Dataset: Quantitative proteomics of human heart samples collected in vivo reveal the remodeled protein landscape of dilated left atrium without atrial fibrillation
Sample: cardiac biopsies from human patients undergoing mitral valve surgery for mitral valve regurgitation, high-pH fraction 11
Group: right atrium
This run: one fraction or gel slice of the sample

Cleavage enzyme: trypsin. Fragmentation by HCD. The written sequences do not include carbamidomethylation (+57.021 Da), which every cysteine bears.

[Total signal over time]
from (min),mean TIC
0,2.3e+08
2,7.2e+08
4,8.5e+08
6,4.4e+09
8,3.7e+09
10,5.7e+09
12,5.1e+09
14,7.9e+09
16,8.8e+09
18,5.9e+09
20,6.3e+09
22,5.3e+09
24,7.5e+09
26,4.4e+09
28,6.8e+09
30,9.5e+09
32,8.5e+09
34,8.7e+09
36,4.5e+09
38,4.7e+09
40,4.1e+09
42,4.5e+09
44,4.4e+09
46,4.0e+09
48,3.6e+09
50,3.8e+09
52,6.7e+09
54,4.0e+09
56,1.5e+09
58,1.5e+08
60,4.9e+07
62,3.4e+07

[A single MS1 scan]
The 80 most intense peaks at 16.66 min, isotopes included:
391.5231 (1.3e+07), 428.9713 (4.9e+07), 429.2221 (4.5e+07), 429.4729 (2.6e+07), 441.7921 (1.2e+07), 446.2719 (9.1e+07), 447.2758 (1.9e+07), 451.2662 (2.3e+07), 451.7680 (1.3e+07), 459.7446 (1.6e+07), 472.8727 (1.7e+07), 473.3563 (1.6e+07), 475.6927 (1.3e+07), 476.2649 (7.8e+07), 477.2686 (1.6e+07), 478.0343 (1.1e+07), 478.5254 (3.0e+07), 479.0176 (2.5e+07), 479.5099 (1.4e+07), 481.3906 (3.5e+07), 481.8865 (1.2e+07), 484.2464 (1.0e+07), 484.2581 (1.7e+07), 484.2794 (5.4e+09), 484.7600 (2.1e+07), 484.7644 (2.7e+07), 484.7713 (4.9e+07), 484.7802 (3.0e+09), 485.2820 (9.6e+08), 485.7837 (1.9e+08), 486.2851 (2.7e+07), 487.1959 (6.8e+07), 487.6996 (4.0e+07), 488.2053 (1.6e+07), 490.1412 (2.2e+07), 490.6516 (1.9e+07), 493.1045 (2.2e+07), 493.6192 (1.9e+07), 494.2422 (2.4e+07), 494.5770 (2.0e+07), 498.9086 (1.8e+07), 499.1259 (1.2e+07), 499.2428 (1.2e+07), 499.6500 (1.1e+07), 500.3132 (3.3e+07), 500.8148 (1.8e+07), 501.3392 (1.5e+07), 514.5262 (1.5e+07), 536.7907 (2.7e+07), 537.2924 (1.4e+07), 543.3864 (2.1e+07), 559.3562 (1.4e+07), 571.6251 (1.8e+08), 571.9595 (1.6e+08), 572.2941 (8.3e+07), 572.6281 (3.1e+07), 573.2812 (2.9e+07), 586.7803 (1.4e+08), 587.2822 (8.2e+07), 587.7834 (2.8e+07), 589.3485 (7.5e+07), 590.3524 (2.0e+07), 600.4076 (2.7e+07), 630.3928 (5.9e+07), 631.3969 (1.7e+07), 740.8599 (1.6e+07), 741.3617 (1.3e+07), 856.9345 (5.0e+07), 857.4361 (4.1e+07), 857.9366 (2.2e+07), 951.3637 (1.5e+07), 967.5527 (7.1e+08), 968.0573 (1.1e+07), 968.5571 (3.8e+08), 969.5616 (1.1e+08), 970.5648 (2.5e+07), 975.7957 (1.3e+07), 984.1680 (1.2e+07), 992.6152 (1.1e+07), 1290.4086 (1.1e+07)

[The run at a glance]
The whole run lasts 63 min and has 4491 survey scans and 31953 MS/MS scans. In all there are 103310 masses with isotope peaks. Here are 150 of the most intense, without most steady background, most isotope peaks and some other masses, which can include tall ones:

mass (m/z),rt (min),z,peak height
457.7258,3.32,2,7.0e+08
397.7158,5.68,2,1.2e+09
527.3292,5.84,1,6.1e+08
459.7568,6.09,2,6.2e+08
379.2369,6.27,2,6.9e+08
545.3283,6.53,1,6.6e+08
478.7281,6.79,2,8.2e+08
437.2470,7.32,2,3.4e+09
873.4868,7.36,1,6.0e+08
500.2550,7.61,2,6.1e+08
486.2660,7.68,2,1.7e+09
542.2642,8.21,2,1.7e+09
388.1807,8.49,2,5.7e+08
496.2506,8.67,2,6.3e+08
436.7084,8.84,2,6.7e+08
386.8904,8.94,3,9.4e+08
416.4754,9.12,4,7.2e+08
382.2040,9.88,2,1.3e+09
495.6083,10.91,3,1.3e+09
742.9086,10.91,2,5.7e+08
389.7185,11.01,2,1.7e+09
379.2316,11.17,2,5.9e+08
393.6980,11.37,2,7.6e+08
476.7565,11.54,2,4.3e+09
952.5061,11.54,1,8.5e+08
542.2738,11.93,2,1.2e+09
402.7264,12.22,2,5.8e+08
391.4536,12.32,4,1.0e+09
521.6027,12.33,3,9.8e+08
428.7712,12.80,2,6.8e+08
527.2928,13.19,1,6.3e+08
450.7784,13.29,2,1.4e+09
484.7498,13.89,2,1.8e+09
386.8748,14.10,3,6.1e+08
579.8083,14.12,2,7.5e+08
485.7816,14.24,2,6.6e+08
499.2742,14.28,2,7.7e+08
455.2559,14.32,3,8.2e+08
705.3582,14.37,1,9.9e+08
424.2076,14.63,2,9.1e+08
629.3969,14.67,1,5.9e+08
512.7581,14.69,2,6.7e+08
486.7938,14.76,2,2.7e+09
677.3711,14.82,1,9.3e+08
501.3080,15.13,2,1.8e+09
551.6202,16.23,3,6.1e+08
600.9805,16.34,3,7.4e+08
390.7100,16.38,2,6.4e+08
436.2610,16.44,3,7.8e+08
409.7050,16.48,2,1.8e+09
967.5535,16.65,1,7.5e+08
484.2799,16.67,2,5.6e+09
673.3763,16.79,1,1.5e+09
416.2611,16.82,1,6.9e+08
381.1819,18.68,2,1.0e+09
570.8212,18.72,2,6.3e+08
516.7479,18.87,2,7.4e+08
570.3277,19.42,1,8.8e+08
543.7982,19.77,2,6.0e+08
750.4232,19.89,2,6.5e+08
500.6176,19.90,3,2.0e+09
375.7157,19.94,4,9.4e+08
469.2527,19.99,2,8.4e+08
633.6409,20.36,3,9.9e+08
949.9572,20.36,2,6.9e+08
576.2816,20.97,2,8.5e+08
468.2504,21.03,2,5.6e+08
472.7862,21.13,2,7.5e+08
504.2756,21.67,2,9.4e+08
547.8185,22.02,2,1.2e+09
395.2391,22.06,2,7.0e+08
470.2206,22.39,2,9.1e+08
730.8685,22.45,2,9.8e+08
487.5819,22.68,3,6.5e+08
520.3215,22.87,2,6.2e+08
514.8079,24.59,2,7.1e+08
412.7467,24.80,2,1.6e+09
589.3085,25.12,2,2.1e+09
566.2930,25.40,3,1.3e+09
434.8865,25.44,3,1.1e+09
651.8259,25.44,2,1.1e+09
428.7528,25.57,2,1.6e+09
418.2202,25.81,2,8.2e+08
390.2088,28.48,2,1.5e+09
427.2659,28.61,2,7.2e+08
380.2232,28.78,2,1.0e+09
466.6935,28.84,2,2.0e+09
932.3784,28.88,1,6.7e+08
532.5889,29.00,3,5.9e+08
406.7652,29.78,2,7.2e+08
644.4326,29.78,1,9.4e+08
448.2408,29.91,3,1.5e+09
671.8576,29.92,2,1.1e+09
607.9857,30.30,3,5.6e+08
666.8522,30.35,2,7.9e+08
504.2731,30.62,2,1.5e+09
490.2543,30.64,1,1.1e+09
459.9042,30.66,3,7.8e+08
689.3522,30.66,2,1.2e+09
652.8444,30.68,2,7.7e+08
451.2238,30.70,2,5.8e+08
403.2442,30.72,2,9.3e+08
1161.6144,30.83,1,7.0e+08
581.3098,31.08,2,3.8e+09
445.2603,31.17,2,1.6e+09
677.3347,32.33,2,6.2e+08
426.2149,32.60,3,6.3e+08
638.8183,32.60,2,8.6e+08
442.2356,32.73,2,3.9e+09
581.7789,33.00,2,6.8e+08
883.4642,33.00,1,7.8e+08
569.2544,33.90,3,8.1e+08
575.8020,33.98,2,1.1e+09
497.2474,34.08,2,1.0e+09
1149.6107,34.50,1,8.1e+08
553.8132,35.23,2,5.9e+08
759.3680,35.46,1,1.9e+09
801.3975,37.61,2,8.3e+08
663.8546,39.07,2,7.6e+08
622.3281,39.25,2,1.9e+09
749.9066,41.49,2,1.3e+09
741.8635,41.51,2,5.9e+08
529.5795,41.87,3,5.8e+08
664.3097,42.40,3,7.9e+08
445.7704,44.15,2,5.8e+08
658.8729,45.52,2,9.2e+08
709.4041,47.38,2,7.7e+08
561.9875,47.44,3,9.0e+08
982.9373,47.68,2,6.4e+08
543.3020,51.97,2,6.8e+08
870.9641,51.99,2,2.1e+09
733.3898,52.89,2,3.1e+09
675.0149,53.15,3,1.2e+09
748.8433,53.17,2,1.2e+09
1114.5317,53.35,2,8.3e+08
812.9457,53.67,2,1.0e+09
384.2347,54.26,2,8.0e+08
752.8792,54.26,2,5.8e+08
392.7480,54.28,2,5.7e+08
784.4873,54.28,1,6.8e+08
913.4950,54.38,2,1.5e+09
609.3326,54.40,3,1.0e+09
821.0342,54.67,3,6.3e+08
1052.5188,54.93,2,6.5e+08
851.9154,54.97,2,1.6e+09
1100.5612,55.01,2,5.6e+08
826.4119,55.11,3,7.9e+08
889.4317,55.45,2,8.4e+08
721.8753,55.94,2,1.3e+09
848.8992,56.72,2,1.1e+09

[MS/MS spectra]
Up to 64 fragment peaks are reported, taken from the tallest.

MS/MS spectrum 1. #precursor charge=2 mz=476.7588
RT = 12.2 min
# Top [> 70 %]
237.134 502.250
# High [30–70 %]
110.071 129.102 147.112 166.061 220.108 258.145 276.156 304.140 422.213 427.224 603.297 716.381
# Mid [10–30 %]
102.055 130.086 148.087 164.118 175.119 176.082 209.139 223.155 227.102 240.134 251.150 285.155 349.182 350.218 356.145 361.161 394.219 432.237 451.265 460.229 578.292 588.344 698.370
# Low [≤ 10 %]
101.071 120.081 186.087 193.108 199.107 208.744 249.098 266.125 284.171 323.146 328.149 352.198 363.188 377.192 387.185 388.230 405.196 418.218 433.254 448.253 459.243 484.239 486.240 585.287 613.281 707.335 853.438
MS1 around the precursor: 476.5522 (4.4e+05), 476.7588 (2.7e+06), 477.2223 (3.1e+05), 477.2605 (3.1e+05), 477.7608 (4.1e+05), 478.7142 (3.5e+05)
Proposed sequence: VHLTPEEK
Est. probability: 99%
Explained peaks:
  147.112 y1
  276.156 y2
  405.196 y3
  502.250 y4
  603.297 y5
  716.381 y6
  853.438 y7
  427.224 y7^2
  237.134 b2
  350.218 b3
  451.265 b4
  129.102 y1-H2O
  130.086 y1-NH3
  258.145 y2-H2O
  387.185 y3-H2O
  484.239 y4-H2O
  585.287 y5-H2O
  698.370 y6-H2O
  418.218 y7-H2O^2
  433.254 b4-H2O
  209.139 a2
  199.107 int TP
  223.155 int HL-CO
  227.102 int PE
  251.150 int HL
  328.149 int TPE
  352.198 int HLT
  356.145 int PEE
  102.055 immonium E
  110.071 immonium H

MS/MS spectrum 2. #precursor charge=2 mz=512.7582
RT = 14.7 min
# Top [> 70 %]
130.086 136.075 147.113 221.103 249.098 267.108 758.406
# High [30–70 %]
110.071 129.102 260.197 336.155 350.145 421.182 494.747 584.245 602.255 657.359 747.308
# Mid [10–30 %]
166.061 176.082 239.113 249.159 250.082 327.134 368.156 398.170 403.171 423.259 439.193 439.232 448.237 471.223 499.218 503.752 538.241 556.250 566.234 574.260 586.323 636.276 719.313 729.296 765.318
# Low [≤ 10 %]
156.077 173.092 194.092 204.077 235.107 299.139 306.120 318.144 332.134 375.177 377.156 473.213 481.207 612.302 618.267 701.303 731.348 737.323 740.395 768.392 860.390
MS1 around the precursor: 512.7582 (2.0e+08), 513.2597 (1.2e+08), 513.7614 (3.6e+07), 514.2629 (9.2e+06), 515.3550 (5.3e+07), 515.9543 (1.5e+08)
Proposed sequence: EHTAYYIK
Est. probability: 99%
Explained peaks:
  147.113 y1
  260.197 y2
  423.259 y3
  586.323 y4
  657.359 y5
  758.406 y6
  448.237 y7^2
  267.108 b2
  368.156 b3
  439.193 b4
  602.255 b5
  765.318 b6
  129.102 y1-H2O
  130.086 y1-NH3
  740.395 y6-H2O
  439.232 y7-H2O^2
  249.098 b2-H2O
  350.145 b3-H2O
  421.182 b4-H2O
  584.245 b5-H2O
  747.308 b6-H2O
  860.390 b7-H2O
  239.113 a2
  574.260 a5
  737.323 a6
  503.752 precursor-H2O^2
  173.092 int TA
  235.107 int AY
  299.139 int YY-CO
  318.144 int TAY-H2O
  327.134 int YY
  336.155 int TAY
  398.170 int AYY
  473.213 int HTAY
  499.218 int TAYY
  110.071 immonium H
  136.075 immonium Y

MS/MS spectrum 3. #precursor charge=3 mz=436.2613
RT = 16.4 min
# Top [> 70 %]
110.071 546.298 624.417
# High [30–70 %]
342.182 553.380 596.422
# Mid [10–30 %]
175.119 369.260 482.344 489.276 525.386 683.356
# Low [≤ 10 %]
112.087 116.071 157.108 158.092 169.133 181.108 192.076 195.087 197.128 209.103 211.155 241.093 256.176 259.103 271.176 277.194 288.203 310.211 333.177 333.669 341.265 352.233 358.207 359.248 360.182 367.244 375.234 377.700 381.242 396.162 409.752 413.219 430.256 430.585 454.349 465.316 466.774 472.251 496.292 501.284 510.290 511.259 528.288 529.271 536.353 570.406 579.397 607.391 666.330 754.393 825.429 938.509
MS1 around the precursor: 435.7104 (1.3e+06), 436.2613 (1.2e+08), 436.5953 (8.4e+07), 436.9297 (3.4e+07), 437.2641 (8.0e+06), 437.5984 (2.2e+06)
Proposed sequence: RVLIAAHGNSLR
Est. probability: 99%
Explained peaks:
  175.119 y1
  288.203 y2
  375.234 y3
  489.276 y4
  546.298 y5
  683.356 y6
  342.182 y6^2
  754.393 y7
  377.700 y7^2
  825.429 y8
  413.219 y8^2
  938.509 y9
  256.176 b2
  369.260 b3
  482.344 b4
  553.380 b5
  277.194 b5^2
  624.417 b6
  381.242 b7^2
  409.752 b8^2
  466.774 b9^2
  510.290 b10^2
  157.108 y1-H2O
  158.092 y1-NH3
  271.176 y2-NH3
  358.207 y3-NH3
  472.251 y4-NH3
  528.288 y5-H2O
  529.271 y5-NH3
  666.330 y6-NH3
  333.177 y6-H2O^2
  333.669 y6-NH3^2
  352.233 b3-NH3
  465.316 b4-NH3
  536.353 b5-NH3
  607.391 b6-NH3
  501.284 b10-H2O^2
  341.265 a3
  454.349 a4
  525.386 a5
  596.422 a6
  430.256 precursor-H2O^3
  430.585 precursor-NH3^3
  181.108 int AH-CO
  195.087 int HG
  209.103 int AH
  241.093 int GNS-H2O
  259.103 int GNS
  396.162 int HGNS
  110.071 immonium H
  112.087 immonium R-NH3

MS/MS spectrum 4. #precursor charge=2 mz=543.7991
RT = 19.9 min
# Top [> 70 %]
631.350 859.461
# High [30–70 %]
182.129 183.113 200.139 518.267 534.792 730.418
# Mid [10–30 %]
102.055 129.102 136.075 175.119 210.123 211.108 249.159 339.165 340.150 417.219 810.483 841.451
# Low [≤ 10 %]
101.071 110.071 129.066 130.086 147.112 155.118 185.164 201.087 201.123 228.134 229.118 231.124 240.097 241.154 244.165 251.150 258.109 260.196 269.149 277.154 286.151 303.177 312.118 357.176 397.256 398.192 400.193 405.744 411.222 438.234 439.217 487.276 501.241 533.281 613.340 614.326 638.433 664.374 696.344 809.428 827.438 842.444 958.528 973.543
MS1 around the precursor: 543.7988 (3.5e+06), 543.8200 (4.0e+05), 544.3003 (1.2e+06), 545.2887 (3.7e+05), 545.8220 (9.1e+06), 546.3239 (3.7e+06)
Proposed sequence: QVEVLTNQR
Est. probability: 99%
Explained peaks:
  175.119 y1
  303.177 y2
  417.219 y3
  518.267 y4
  631.350 y5
  730.418 y6
  859.461 y7
  958.528 y8
  228.134 b2
  357.176 b3
  286.151 y2-NH3
  400.193 y3-NH3
  501.241 y4-NH3
  613.340 y5-H2O
  614.326 y5-NH3
  841.451 y7-H2O
  210.123 b2-H2O
  211.108 b2-NH3
  339.165 b3-H2O
  340.150 b3-NH3
  438.234 b4-H2O
  439.217 b4-NH3
  101.071 a1
  200.139 a2
  534.792 precursor-H2O^2
  201.123 int VE-CO
  229.118 int VE
  102.055 immonium E

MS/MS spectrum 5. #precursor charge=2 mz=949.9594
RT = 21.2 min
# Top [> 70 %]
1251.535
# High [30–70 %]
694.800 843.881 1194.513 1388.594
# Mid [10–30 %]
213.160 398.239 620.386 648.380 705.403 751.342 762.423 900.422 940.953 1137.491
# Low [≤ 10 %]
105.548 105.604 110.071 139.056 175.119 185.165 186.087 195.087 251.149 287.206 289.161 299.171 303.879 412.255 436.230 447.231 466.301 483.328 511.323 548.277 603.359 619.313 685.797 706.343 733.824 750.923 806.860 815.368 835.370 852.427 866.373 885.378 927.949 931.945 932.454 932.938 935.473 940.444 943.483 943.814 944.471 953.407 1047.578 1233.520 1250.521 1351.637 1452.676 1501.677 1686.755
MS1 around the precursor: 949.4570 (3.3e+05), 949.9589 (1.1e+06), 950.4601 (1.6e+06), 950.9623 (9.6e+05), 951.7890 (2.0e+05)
Proposed sequence: VLGQLHGGPSSCSATGTNR
Est. probability: 99%
Explained peaks:
  175.119 y1
  289.161 y2
  447.231 y4
  548.277 y5
  619.313 y6
  706.343 y7
  866.373 y8
  953.407 y9
  1137.491 y11
  1194.513 y12
  1251.535 y13
  1388.594 y14
  694.800 y14^2
  1501.677 y15
  751.342 y15^2
  815.368 y16^2
  1686.755 y17
  843.881 y17^2
  900.422 y18^2
  213.160 b2
  398.239 b4
  511.323 b5
  648.380 b6
  705.403 b7
  762.423 b8
  1351.637 b14
  1452.676 b15
  1233.520 y13-H2O
  685.797 y14-H2O^2
  806.860 y16-NH3^2
  835.370 y17-NH3^2
  185.165 a2
  483.328 a5
  620.386 a6
  940.953 precursor-H2O^2
  186.087 int GQ
  195.087 int HG
  251.149 int LH
  299.171 int LGQ
  412.255 int LGQL
  436.230 int GQLH
  110.071 immonium H

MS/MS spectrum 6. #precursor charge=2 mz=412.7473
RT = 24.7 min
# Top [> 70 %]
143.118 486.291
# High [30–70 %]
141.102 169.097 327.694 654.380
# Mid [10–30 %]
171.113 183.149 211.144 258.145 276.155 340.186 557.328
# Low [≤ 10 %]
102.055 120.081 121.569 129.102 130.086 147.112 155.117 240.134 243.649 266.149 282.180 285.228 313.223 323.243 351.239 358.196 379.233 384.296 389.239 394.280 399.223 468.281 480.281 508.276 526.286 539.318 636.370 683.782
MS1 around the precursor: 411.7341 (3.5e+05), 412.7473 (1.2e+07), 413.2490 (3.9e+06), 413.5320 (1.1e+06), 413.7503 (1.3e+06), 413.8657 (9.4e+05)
Proposed sequence: GLPAPIEK
Est. probability: 98%
Explained peaks:
  147.112 y1
  276.155 y2
  389.239 y3
  486.291 y4
  243.649 y4^2
  557.328 y5
  654.380 y6
  327.694 y6^2
  171.113 b2
  129.102 y1-H2O
  130.086 y1-NH3
  258.145 y2-H2O
  468.281 y4-H2O
  539.318 y5-H2O
  636.370 y6-H2O
  143.118 a2
  141.102 int PA-CO
  169.097 int PA
  183.149 int LP-CO
  211.144 int LP
  266.149 int PAP
  282.180 int LPA
  340.186 int PIE
  379.233 int LPAP
  508.276 int PAPIE
  102.055 immonium E

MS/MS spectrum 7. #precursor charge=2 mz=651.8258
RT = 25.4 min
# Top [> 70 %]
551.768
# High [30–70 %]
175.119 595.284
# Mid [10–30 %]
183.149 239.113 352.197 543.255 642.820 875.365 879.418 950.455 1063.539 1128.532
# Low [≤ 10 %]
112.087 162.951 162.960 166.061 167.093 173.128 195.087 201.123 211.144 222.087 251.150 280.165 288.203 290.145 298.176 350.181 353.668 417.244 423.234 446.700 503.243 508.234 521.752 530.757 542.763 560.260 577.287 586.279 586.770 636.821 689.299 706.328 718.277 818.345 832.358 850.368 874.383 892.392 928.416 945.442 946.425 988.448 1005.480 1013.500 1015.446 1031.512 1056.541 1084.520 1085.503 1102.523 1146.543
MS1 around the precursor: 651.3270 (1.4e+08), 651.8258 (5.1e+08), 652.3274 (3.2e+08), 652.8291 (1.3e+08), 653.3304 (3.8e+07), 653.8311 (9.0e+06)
Proposed sequence: LSPLGEEMRDR
Est. probability: 99%
Explained peaks:
  175.119 y1
  290.145 y2
  577.287 y4
  706.328 y5
  353.668 y5^2
  892.392 y7
  446.700 y7^2
  1005.480 y8
  503.243 y8^2
  1102.523 y9
  551.768 y9^2
  595.284 y10^2
  201.123 b2
  298.176 b3
  1013.500 b9
  1128.532 b10
  560.260 y4-NH3
  689.299 y5-NH3
  818.345 y6-NH3
  874.383 y7-H2O
  875.365 y7-NH3
  988.448 y8-NH3
  1084.520 y9-H2O
  1085.503 y9-NH3
  542.763 y9-H2O^2
  543.255 y9-NH3^2
  586.279 y10-H2O^2
  586.770 y10-NH3^2
  280.165 b3-H2O
  173.128 a2
  642.820 precursor-H2O^2
  183.149 int PL-CO
  211.144 int PL
  112.087 immonium R-NH3

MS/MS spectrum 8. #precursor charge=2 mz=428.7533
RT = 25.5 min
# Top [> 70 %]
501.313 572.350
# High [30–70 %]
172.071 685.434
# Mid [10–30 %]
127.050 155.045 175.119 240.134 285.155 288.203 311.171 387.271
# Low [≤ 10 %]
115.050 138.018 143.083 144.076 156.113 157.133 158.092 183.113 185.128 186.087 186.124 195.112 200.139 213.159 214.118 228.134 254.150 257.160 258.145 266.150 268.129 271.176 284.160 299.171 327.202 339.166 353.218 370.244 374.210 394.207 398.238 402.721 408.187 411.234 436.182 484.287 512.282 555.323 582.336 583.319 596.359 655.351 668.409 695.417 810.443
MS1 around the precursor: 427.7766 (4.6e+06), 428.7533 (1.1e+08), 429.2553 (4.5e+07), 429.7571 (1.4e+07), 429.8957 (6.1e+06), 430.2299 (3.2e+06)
Proposed sequence: GNLANVIR
Est. probability: 99%
Explained peaks:
  175.119 y1
  288.203 y2
  387.271 y3
  501.313 y4
  572.350 y5
  685.434 y6
  172.071 b2
  285.155 b3
  158.092 y1-NH3
  271.176 y2-NH3
  370.244 y3-NH3
  484.287 y4-NH3
  555.323 y5-NH3
  668.409 y6-NH3
  155.045 b2-NH3
  268.129 b3-NH3
  339.166 b4-NH3
  144.076 a2
  257.160 a3
  157.133 int LA-CO
  185.128 int LA
  186.087 int AN
  186.124 int NV-CO
  200.139 int NL-CO
  213.159 int VI
  214.118 int NV
  228.134 int NL
  299.171 int NLA
  327.202 int NVI
  398.238 int LANV

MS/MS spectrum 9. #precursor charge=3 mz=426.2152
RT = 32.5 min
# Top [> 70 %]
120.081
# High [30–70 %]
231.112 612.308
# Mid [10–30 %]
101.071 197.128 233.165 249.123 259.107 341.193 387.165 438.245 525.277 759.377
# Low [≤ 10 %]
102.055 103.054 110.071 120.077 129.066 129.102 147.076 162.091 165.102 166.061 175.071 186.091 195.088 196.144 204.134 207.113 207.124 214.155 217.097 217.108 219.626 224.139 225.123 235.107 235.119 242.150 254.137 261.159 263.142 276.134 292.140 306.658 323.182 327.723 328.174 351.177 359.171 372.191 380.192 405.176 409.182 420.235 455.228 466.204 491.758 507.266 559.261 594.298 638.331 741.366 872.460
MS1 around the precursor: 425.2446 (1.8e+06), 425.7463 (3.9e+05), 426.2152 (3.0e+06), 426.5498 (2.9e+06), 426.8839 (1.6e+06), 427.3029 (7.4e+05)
Proposed sequence: EFQLFSSPHGK
Est. probability: 99%
Explained peaks:
  204.134 y2
  341.193 y3
  438.245 y4
  219.626 y4^2
  525.277 y5
  263.142 y5^2
  612.308 y6
  306.658 y6^2
  759.377 y7
  380.192 y7^2
  872.460 y8
  405.176 b3
  129.102 y1-H2O
  323.182 y3-H2O
  420.235 y4-H2O
  507.266 y5-H2O
  254.137 y5-H2O^2
  594.298 y6-H2O
  741.366 y7-H2O
  491.758 y9-H2O^2
  259.107 b2-H2O
  387.165 b3-H2O
  102.055 a1
  249.123 a2
  147.076 int SS-CO
  175.071 int SS
  195.088 int HG
  207.113 int FS-CO
  207.124 int PH-CO
  214.155 int QL-CO
  217.097 int FS-H2O
  233.165 int LF-CO
  235.107 int FS
  235.119 int PH
  242.150 int QL
  261.159 int LF
  276.134 int FQ
  292.140 int PHG
  409.182 int SSPH
  101.071 immonium Q
  110.071 immonium H
  120.081 immonium F

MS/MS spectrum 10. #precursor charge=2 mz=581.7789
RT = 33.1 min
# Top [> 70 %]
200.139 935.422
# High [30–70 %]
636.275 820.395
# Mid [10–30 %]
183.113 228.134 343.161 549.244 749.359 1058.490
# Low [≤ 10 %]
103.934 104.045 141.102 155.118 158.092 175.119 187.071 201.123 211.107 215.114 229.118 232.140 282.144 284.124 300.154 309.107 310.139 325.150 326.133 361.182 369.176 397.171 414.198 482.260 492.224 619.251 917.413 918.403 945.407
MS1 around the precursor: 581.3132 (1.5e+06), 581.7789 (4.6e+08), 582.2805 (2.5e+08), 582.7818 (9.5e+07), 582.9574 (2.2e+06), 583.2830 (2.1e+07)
Proposed sequence: NIDALSGMEGR
Est. probability: 99%
Explained peaks:
  175.119 y1
  232.140 y2
  361.182 y3
  492.224 y4
  549.244 y5
  636.275 y6
  749.359 y7
  820.395 y8
  935.422 y9
  228.134 b2
  343.161 b3
  414.198 b4
  158.092 y1-NH3
  215.114 y2-NH3
  619.251 y6-NH3
  917.413 y9-H2O
  918.403 y9-NH3
  211.107 b2-NH3
  325.150 b3-H2O
  326.133 b3-NH3
  397.171 b4-NH3
  200.139 a2
  183.113 int LS-H2O
  187.071 int DA
  201.123 int LS
  229.118 int ID
  300.154 int IDA

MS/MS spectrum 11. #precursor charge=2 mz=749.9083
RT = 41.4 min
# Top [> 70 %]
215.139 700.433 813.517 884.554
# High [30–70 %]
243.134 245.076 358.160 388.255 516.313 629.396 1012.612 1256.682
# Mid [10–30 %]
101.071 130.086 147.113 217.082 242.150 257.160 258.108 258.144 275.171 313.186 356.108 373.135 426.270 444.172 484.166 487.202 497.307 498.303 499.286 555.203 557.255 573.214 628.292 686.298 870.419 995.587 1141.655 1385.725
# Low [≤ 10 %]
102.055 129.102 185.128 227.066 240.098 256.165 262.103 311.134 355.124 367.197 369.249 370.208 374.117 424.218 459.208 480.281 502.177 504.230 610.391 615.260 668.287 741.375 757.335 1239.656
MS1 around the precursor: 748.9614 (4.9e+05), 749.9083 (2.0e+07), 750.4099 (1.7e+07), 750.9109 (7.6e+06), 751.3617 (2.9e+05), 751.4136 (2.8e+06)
Proposed sequence: IEDEQALAIQLQK
Est. probability: 99%
Explained peaks:
  147.113 y1
  275.171 y2
  388.255 y3
  516.313 y4
  629.396 y5
  700.433 y6
  813.517 y7
  884.554 y8
  1012.612 y9
  1141.655 y10
  1256.682 y11
  1385.725 y12
  243.134 b2
  358.160 b3
  487.202 b4
  615.260 b5
  686.298 b6
  870.419 b8
  129.102 y1-H2O
  130.086 y1-NH3
  257.160 y2-H2O
  258.144 y2-NH3
  498.303 y4-H2O
  499.286 y4-NH3
  995.587 y9-NH3
  1239.656 y11-NH3
  668.287 b6-H2O
  215.139 a2
  459.208 a4
  185.128 int AL
  217.082 int ED-CO
  227.066 int ED-H2O
  240.098 int EQ-H2O
  242.150 int IQ
  245.076 int ED
  256.165 int ALA
  258.108 int EQ
  313.186 int QAL
  355.124 int DEQ-H2O
  356.108 int EDE-H2O
  369.249 int ALAI
  370.208 int QLQ
  373.135 int DEQ
  374.117 int EDE
  426.270 int LAIQ
  444.172 int DEQA
  502.177 int EDEQ
  101.071 immonium Q
  102.055 immonium E

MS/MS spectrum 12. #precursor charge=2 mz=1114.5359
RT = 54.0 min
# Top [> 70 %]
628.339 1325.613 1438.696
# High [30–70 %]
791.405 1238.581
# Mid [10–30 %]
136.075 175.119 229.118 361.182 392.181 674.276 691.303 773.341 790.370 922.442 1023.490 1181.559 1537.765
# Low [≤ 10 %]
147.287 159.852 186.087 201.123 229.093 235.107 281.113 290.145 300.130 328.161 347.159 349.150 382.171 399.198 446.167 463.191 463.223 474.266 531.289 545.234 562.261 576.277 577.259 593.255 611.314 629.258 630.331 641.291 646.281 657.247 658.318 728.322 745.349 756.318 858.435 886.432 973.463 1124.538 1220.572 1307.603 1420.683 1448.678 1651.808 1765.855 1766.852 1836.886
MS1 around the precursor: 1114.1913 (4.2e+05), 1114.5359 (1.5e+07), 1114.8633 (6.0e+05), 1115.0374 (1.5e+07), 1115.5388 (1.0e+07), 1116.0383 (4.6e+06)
Proposed sequence: DLYANNVLSGGTTMYPGIADR
Est. probability: 99%
Explained peaks:
  175.119 y1
  290.145 y2
  361.182 y3
  474.266 y4
  531.289 y5
  628.339 y6
  791.405 y7
  922.442 y8
  1023.490 y9
  1124.538 y10
  1181.559 y11
  1238.581 y12
  1325.613 y13
  1438.696 y14
  1537.765 y15
  1651.808 y16
  1765.855 y17
  1836.886 y18
  229.118 b2
  392.181 b3
  463.223 b4
  577.259 b5
  691.303 b6
  790.370 b7
  611.314 y6-NH3
  1220.572 y12-H2O
  1307.603 y13-H2O
  1420.683 y14-H2O
  674.276 b6-NH3
  773.341 b7-NH3
  886.432 b8-NH3
  973.463 b9-NH3
  201.123 a2
  186.087 int AN
  229.093 int NN
  235.107 int YA
  300.130 int ANN
  328.161 int NNV
  349.150 int YAN
  399.198 int ANNV
  463.191 int YANN
  136.075 immonium Y
  1766.852 y17 M+1

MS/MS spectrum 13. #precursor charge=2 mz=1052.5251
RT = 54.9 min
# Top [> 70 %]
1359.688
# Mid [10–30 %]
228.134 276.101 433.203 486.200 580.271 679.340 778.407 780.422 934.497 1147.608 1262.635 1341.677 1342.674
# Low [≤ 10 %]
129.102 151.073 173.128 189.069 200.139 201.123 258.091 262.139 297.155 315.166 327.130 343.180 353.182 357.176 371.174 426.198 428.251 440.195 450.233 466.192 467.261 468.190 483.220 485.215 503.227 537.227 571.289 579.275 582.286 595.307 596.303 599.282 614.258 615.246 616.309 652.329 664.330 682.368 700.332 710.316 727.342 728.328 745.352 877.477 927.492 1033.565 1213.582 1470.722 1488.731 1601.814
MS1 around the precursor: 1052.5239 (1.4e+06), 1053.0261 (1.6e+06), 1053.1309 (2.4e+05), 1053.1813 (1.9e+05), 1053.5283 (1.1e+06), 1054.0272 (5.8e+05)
Proposed sequence: GMSLNLEPDNVGVVVFGNDK
Est. probability: 99%
Explained peaks:
  262.139 y2
  433.203 y4
  580.271 y5
  679.340 y6
  778.407 y7
  877.477 y8
  934.497 y9
  1033.565 y10
  1147.608 y11
  1262.635 y12
  1359.688 y13
  1488.731 y14
  1601.814 y15
  189.069 b2
  276.101 b3
  503.227 b5
  616.309 b6
  745.352 b7
  129.102 y1-H2O
  1341.677 y13-H2O
  1470.722 y14-H2O
  258.091 b3-H2O
  371.174 b4-H2O
  485.215 b5-H2O
  486.200 b5-NH3
  599.282 b6-NH3
  727.342 b7-H2O
  728.328 b7-NH3
  173.128 int SL-CO
  200.139 int LN-CO
  201.123 int SL
  228.134 int LN
  297.155 int SLN-H2O
  315.166 int SLN
  327.130 int PDN
  357.176 int NLE
  426.198 int PDNV
  428.251 int SLNL
  483.220 int PDNVG
  582.286 int PDNVGV
  1342.674 y13-H2O M+1

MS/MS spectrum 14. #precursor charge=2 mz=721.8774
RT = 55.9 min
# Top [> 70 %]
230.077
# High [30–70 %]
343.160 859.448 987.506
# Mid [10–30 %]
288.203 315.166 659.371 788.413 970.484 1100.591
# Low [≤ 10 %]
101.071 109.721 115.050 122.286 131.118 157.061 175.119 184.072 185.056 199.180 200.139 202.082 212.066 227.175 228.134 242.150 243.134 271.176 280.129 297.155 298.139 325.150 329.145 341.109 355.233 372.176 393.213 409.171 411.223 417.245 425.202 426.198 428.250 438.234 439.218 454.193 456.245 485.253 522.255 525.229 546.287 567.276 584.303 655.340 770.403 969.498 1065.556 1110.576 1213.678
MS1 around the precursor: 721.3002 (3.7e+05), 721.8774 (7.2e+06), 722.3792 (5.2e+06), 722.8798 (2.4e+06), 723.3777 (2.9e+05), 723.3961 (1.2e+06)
Proposed sequence: NN[Deamidated]LLQAELEELR
Est. probability: 90%
Other candidates: N[Deamidated]NLLQAELEELR - 10%
Explained peaks, assuming the first:
  175.119 y1
  288.203 y2
  417.245 y3
  546.287 y4
  659.371 y5
  788.413 y6
  859.448 y7
  987.506 y8
  1100.591 y9
  1213.678 y10
  230.077 b2
  343.160 b3
  456.245 b4
  584.303 b5
  655.340 b6
  271.176 y2-NH3
  770.403 y6-H2O
  969.498 y8-H2O
  970.484 y8-NH3
  485.253 y8-H2O^2
  212.066 b2-H2O
  325.150 b3-H2O
  438.234 b4-H2O
  439.218 b4-NH3
  567.276 b5-NH3
  202.082 a2
  315.166 a3
  428.250 a4
  199.180 int LL-CO
  227.175 int LL
  242.150 int LQ
  243.134 int EL
  329.145 int QAE
  355.233 int LLQ
  372.176 int ELE
  101.071 immonium Q

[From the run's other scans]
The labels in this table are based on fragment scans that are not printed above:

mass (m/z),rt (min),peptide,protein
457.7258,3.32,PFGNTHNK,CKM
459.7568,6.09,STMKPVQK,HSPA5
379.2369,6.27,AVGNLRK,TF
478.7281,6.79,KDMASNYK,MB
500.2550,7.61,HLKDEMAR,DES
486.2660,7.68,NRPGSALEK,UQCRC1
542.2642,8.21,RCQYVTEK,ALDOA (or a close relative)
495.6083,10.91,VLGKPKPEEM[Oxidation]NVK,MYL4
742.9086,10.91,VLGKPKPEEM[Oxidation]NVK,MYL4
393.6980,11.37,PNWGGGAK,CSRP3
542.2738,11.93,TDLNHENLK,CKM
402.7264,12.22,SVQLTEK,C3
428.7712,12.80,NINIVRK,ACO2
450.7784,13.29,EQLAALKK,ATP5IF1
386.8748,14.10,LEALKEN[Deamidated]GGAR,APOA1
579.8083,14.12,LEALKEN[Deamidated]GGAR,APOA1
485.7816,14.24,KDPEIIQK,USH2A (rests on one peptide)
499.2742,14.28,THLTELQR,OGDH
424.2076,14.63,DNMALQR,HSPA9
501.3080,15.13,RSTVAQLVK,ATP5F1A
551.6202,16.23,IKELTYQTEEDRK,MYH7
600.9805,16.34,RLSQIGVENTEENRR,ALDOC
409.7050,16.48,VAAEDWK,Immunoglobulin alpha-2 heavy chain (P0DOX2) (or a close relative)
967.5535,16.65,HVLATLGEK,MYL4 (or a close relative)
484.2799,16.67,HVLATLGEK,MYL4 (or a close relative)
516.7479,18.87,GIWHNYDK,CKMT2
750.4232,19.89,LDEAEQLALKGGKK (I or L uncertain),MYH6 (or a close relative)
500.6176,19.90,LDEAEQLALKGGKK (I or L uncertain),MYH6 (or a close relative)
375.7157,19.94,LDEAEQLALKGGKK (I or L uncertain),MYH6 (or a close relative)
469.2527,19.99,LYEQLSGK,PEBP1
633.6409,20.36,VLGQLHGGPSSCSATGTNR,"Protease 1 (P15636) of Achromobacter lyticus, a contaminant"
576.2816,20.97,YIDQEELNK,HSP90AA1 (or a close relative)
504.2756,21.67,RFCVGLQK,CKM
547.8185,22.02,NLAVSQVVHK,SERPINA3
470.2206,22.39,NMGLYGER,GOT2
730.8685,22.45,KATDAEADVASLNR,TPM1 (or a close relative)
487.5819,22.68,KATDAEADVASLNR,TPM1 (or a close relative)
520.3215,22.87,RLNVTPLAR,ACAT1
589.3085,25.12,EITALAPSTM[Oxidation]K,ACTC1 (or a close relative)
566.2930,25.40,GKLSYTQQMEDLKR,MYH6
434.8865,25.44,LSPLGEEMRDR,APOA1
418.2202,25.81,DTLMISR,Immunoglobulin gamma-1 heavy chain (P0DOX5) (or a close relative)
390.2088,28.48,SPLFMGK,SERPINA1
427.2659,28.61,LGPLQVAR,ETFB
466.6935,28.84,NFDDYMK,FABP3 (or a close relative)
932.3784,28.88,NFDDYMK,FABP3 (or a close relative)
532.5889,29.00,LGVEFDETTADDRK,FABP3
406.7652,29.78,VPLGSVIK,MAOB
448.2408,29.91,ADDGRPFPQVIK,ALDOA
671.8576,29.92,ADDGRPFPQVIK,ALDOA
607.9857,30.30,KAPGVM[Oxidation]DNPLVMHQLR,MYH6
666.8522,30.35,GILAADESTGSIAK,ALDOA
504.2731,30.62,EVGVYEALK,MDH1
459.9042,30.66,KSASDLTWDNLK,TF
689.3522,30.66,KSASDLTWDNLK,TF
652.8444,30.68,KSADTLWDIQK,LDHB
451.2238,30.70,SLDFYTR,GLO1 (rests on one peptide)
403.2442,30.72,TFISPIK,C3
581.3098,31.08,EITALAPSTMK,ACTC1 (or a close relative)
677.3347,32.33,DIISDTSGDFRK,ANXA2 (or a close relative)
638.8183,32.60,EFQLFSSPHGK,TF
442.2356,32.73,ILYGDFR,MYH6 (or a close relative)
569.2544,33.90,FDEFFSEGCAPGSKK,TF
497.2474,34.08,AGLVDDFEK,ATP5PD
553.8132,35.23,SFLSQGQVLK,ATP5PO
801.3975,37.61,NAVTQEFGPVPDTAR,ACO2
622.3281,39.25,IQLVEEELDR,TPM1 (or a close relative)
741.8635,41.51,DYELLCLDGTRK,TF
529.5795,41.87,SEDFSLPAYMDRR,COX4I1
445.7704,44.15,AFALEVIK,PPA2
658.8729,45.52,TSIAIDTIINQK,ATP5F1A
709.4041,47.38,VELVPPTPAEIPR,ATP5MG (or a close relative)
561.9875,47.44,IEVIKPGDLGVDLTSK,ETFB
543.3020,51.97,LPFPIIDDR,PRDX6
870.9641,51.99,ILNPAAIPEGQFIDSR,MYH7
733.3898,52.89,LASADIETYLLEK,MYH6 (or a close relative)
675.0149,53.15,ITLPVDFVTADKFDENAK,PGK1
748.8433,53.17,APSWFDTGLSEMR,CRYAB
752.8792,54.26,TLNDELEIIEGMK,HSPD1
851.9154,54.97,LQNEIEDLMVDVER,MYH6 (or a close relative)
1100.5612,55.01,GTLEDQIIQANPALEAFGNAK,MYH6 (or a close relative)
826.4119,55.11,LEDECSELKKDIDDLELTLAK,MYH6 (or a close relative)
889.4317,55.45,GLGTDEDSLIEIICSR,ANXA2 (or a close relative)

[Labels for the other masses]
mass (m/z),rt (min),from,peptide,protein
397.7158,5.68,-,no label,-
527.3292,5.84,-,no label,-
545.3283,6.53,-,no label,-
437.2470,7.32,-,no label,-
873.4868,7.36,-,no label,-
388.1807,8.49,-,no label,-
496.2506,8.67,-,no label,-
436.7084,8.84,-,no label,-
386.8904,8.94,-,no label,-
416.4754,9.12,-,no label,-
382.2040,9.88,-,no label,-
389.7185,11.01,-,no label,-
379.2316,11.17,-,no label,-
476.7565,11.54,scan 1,VHLTPEEK,HBB (or a close relative)
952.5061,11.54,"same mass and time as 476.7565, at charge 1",VHLTPEEK,HBB (or a close relative)
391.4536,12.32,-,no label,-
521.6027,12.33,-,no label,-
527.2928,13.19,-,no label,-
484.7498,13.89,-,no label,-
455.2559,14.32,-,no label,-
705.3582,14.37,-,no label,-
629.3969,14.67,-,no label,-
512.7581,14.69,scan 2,EHTAYYIK,UQCRC1
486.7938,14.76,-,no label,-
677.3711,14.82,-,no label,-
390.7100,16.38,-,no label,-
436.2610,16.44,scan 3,RVLIAAHGNSLR,PGAM2 (or a close relative)
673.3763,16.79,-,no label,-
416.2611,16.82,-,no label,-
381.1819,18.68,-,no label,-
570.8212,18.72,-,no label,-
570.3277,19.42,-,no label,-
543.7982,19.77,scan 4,QVEVLTNQR,DES
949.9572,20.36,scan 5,VLGQLHGGPSSCSATGTNR,"Protease 1 (P15636) of Achromobacter lyticus, a contaminant"
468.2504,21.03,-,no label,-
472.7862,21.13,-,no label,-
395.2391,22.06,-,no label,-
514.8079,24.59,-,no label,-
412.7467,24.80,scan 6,GLPAPIEK,IGHG2 (or a close relative)
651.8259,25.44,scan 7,LSPLGEEMRDR,APOA1
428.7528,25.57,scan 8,GNLANVIR,SLC25A4 (or a close relative)
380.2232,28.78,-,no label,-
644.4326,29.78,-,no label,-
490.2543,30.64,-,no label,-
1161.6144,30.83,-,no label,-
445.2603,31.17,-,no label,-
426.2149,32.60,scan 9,EFQLFSSPHGK,TF
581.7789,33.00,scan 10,NIDALSGMEGR,TNNI3
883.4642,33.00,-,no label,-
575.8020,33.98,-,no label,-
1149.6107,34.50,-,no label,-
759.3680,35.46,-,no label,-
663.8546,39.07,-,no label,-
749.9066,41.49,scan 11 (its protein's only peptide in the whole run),IEDEQALAIQLQK,MYH4 (rests on one peptide)
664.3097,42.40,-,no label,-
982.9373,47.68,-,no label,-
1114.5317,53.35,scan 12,DLYANNVLSGGTTMYPGIADR,ACTC1 (or a close relative)
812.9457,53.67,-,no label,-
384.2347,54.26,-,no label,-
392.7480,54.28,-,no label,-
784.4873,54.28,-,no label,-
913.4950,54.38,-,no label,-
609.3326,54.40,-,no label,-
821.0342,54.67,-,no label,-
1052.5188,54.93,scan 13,GMSLNLEPDNVGVVVFGNDK,ATP5F1A
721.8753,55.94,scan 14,NN[Deamidated]LLQAELEELR (site uncertain),MYH6 (or a close relative)
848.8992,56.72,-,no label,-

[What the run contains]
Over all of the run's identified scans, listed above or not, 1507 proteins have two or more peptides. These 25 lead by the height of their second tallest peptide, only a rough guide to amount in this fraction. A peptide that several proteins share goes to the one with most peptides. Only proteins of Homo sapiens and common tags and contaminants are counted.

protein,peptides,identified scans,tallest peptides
"Myosin-6 (MYH6, P13533)",154,600,3.9e+09 3.1e+09 2.0e+09
"Actin, alpha cardiac muscle 1 (ACTC1, P68032)",23,172,3.8e+09 2.9e+09 1.0e+09
"Fructose-bisphosphate aldolase A (ALDOA, P04075)",20,59,2.0e+09 1.7e+09 1.5e+09
"Albumin (ALB, P02768)",63,184,4.2e+09 1.3e+09 3.9e+08
"Myosin light chain 4 (MYL4, P12829)",17,53,5.6e+09 1.3e+09 5.4e+08
"Serotransferrin (TF, P02787)",27,71,1.3e+09 1.2e+09 1.0e+09
"Tropomyosin alpha-1 chain (TPM1, P09493)",29,102,1.9e+09 9.8e+08 5.5e+08
"Creatine kinase M-type (CKM, P06732)",24,82,1.2e+09 9.4e+08 8.0e+08
"ATP synthase F(1) complex subunit alpha, mitochondrial (ATP5F1A, P25705)",19,54,1.8e+09 9.2e+08 6.5e+08
"Stress-70 protein, mitochondrial (HSPA9, P38646)",11,18,9.1e+08 8.9e+08 1.1e+08
"Phosphatidylethanolamine-binding protein 1 (PEBP1, P30086)",6,19,1.3e+09 8.4e+08 2.6e+08
"Myosin-7 (MYH7, P12883)",38,88,2.1e+09 7.6e+08 6.1e+08
"Apolipoprotein A-I (APOA1, P02647)",21,67,1.1e+09 7.5e+08 5.4e+08
"Electron transfer flavoprotein subunit beta (ETFB, P38117)",8,20,9.0e+08 7.2e+08 1.2e+08
"Aconitate hydratase, mitochondrial (ACO2, Q99798)",21,83,8.3e+08 6.8e+08 5.6e+08
"Cytochrome b-c1 complex subunit 1, mitochondrial (UQCRC1, P31930)",10,19,1.7e+09 6.7e+08 2.2e+08
"Annexin A2 (ANXA2, P07355)",13,35,8.4e+08 6.2e+08 4.5e+08
"Desmin (DES, P17661)",17,43,6.1e+08 6.0e+08 5.6e+08
"Fatty acid-binding protein, heart (FABP3, P05413)",6,55,2.0e+09 5.9e+08 1.3e+08
"Complement C3 (C3, P01024)",37,73,9.3e+08 5.8e+08 4.0e+08
"ADP/ATP translocase 1 (SLC25A4, P12235)",14,37,1.6e+09 5.6e+08 2.8e+08
"Tubulin alpha-1A chain (TUBA1A, Q71U36) (or a close relative)",6,12,6.0e+08 5.6e+08 2.6e+08
Immunoglobulin alpha-2 heavy chain (P0DOX2) (or a close relative),4,11,1.8e+09 5.6e+08 3.1e+06
"Protease 1 (P15636, Achromobacter lyticus), a common contaminant",16,49,9.9e+08 5.2e+08 4.1e+08
"ATP synthase F(1) complex subunit gamma, mitochondrial (ATP5F1C, P36542)",8,21,5.3e+08 5.2e+08 2.6e+08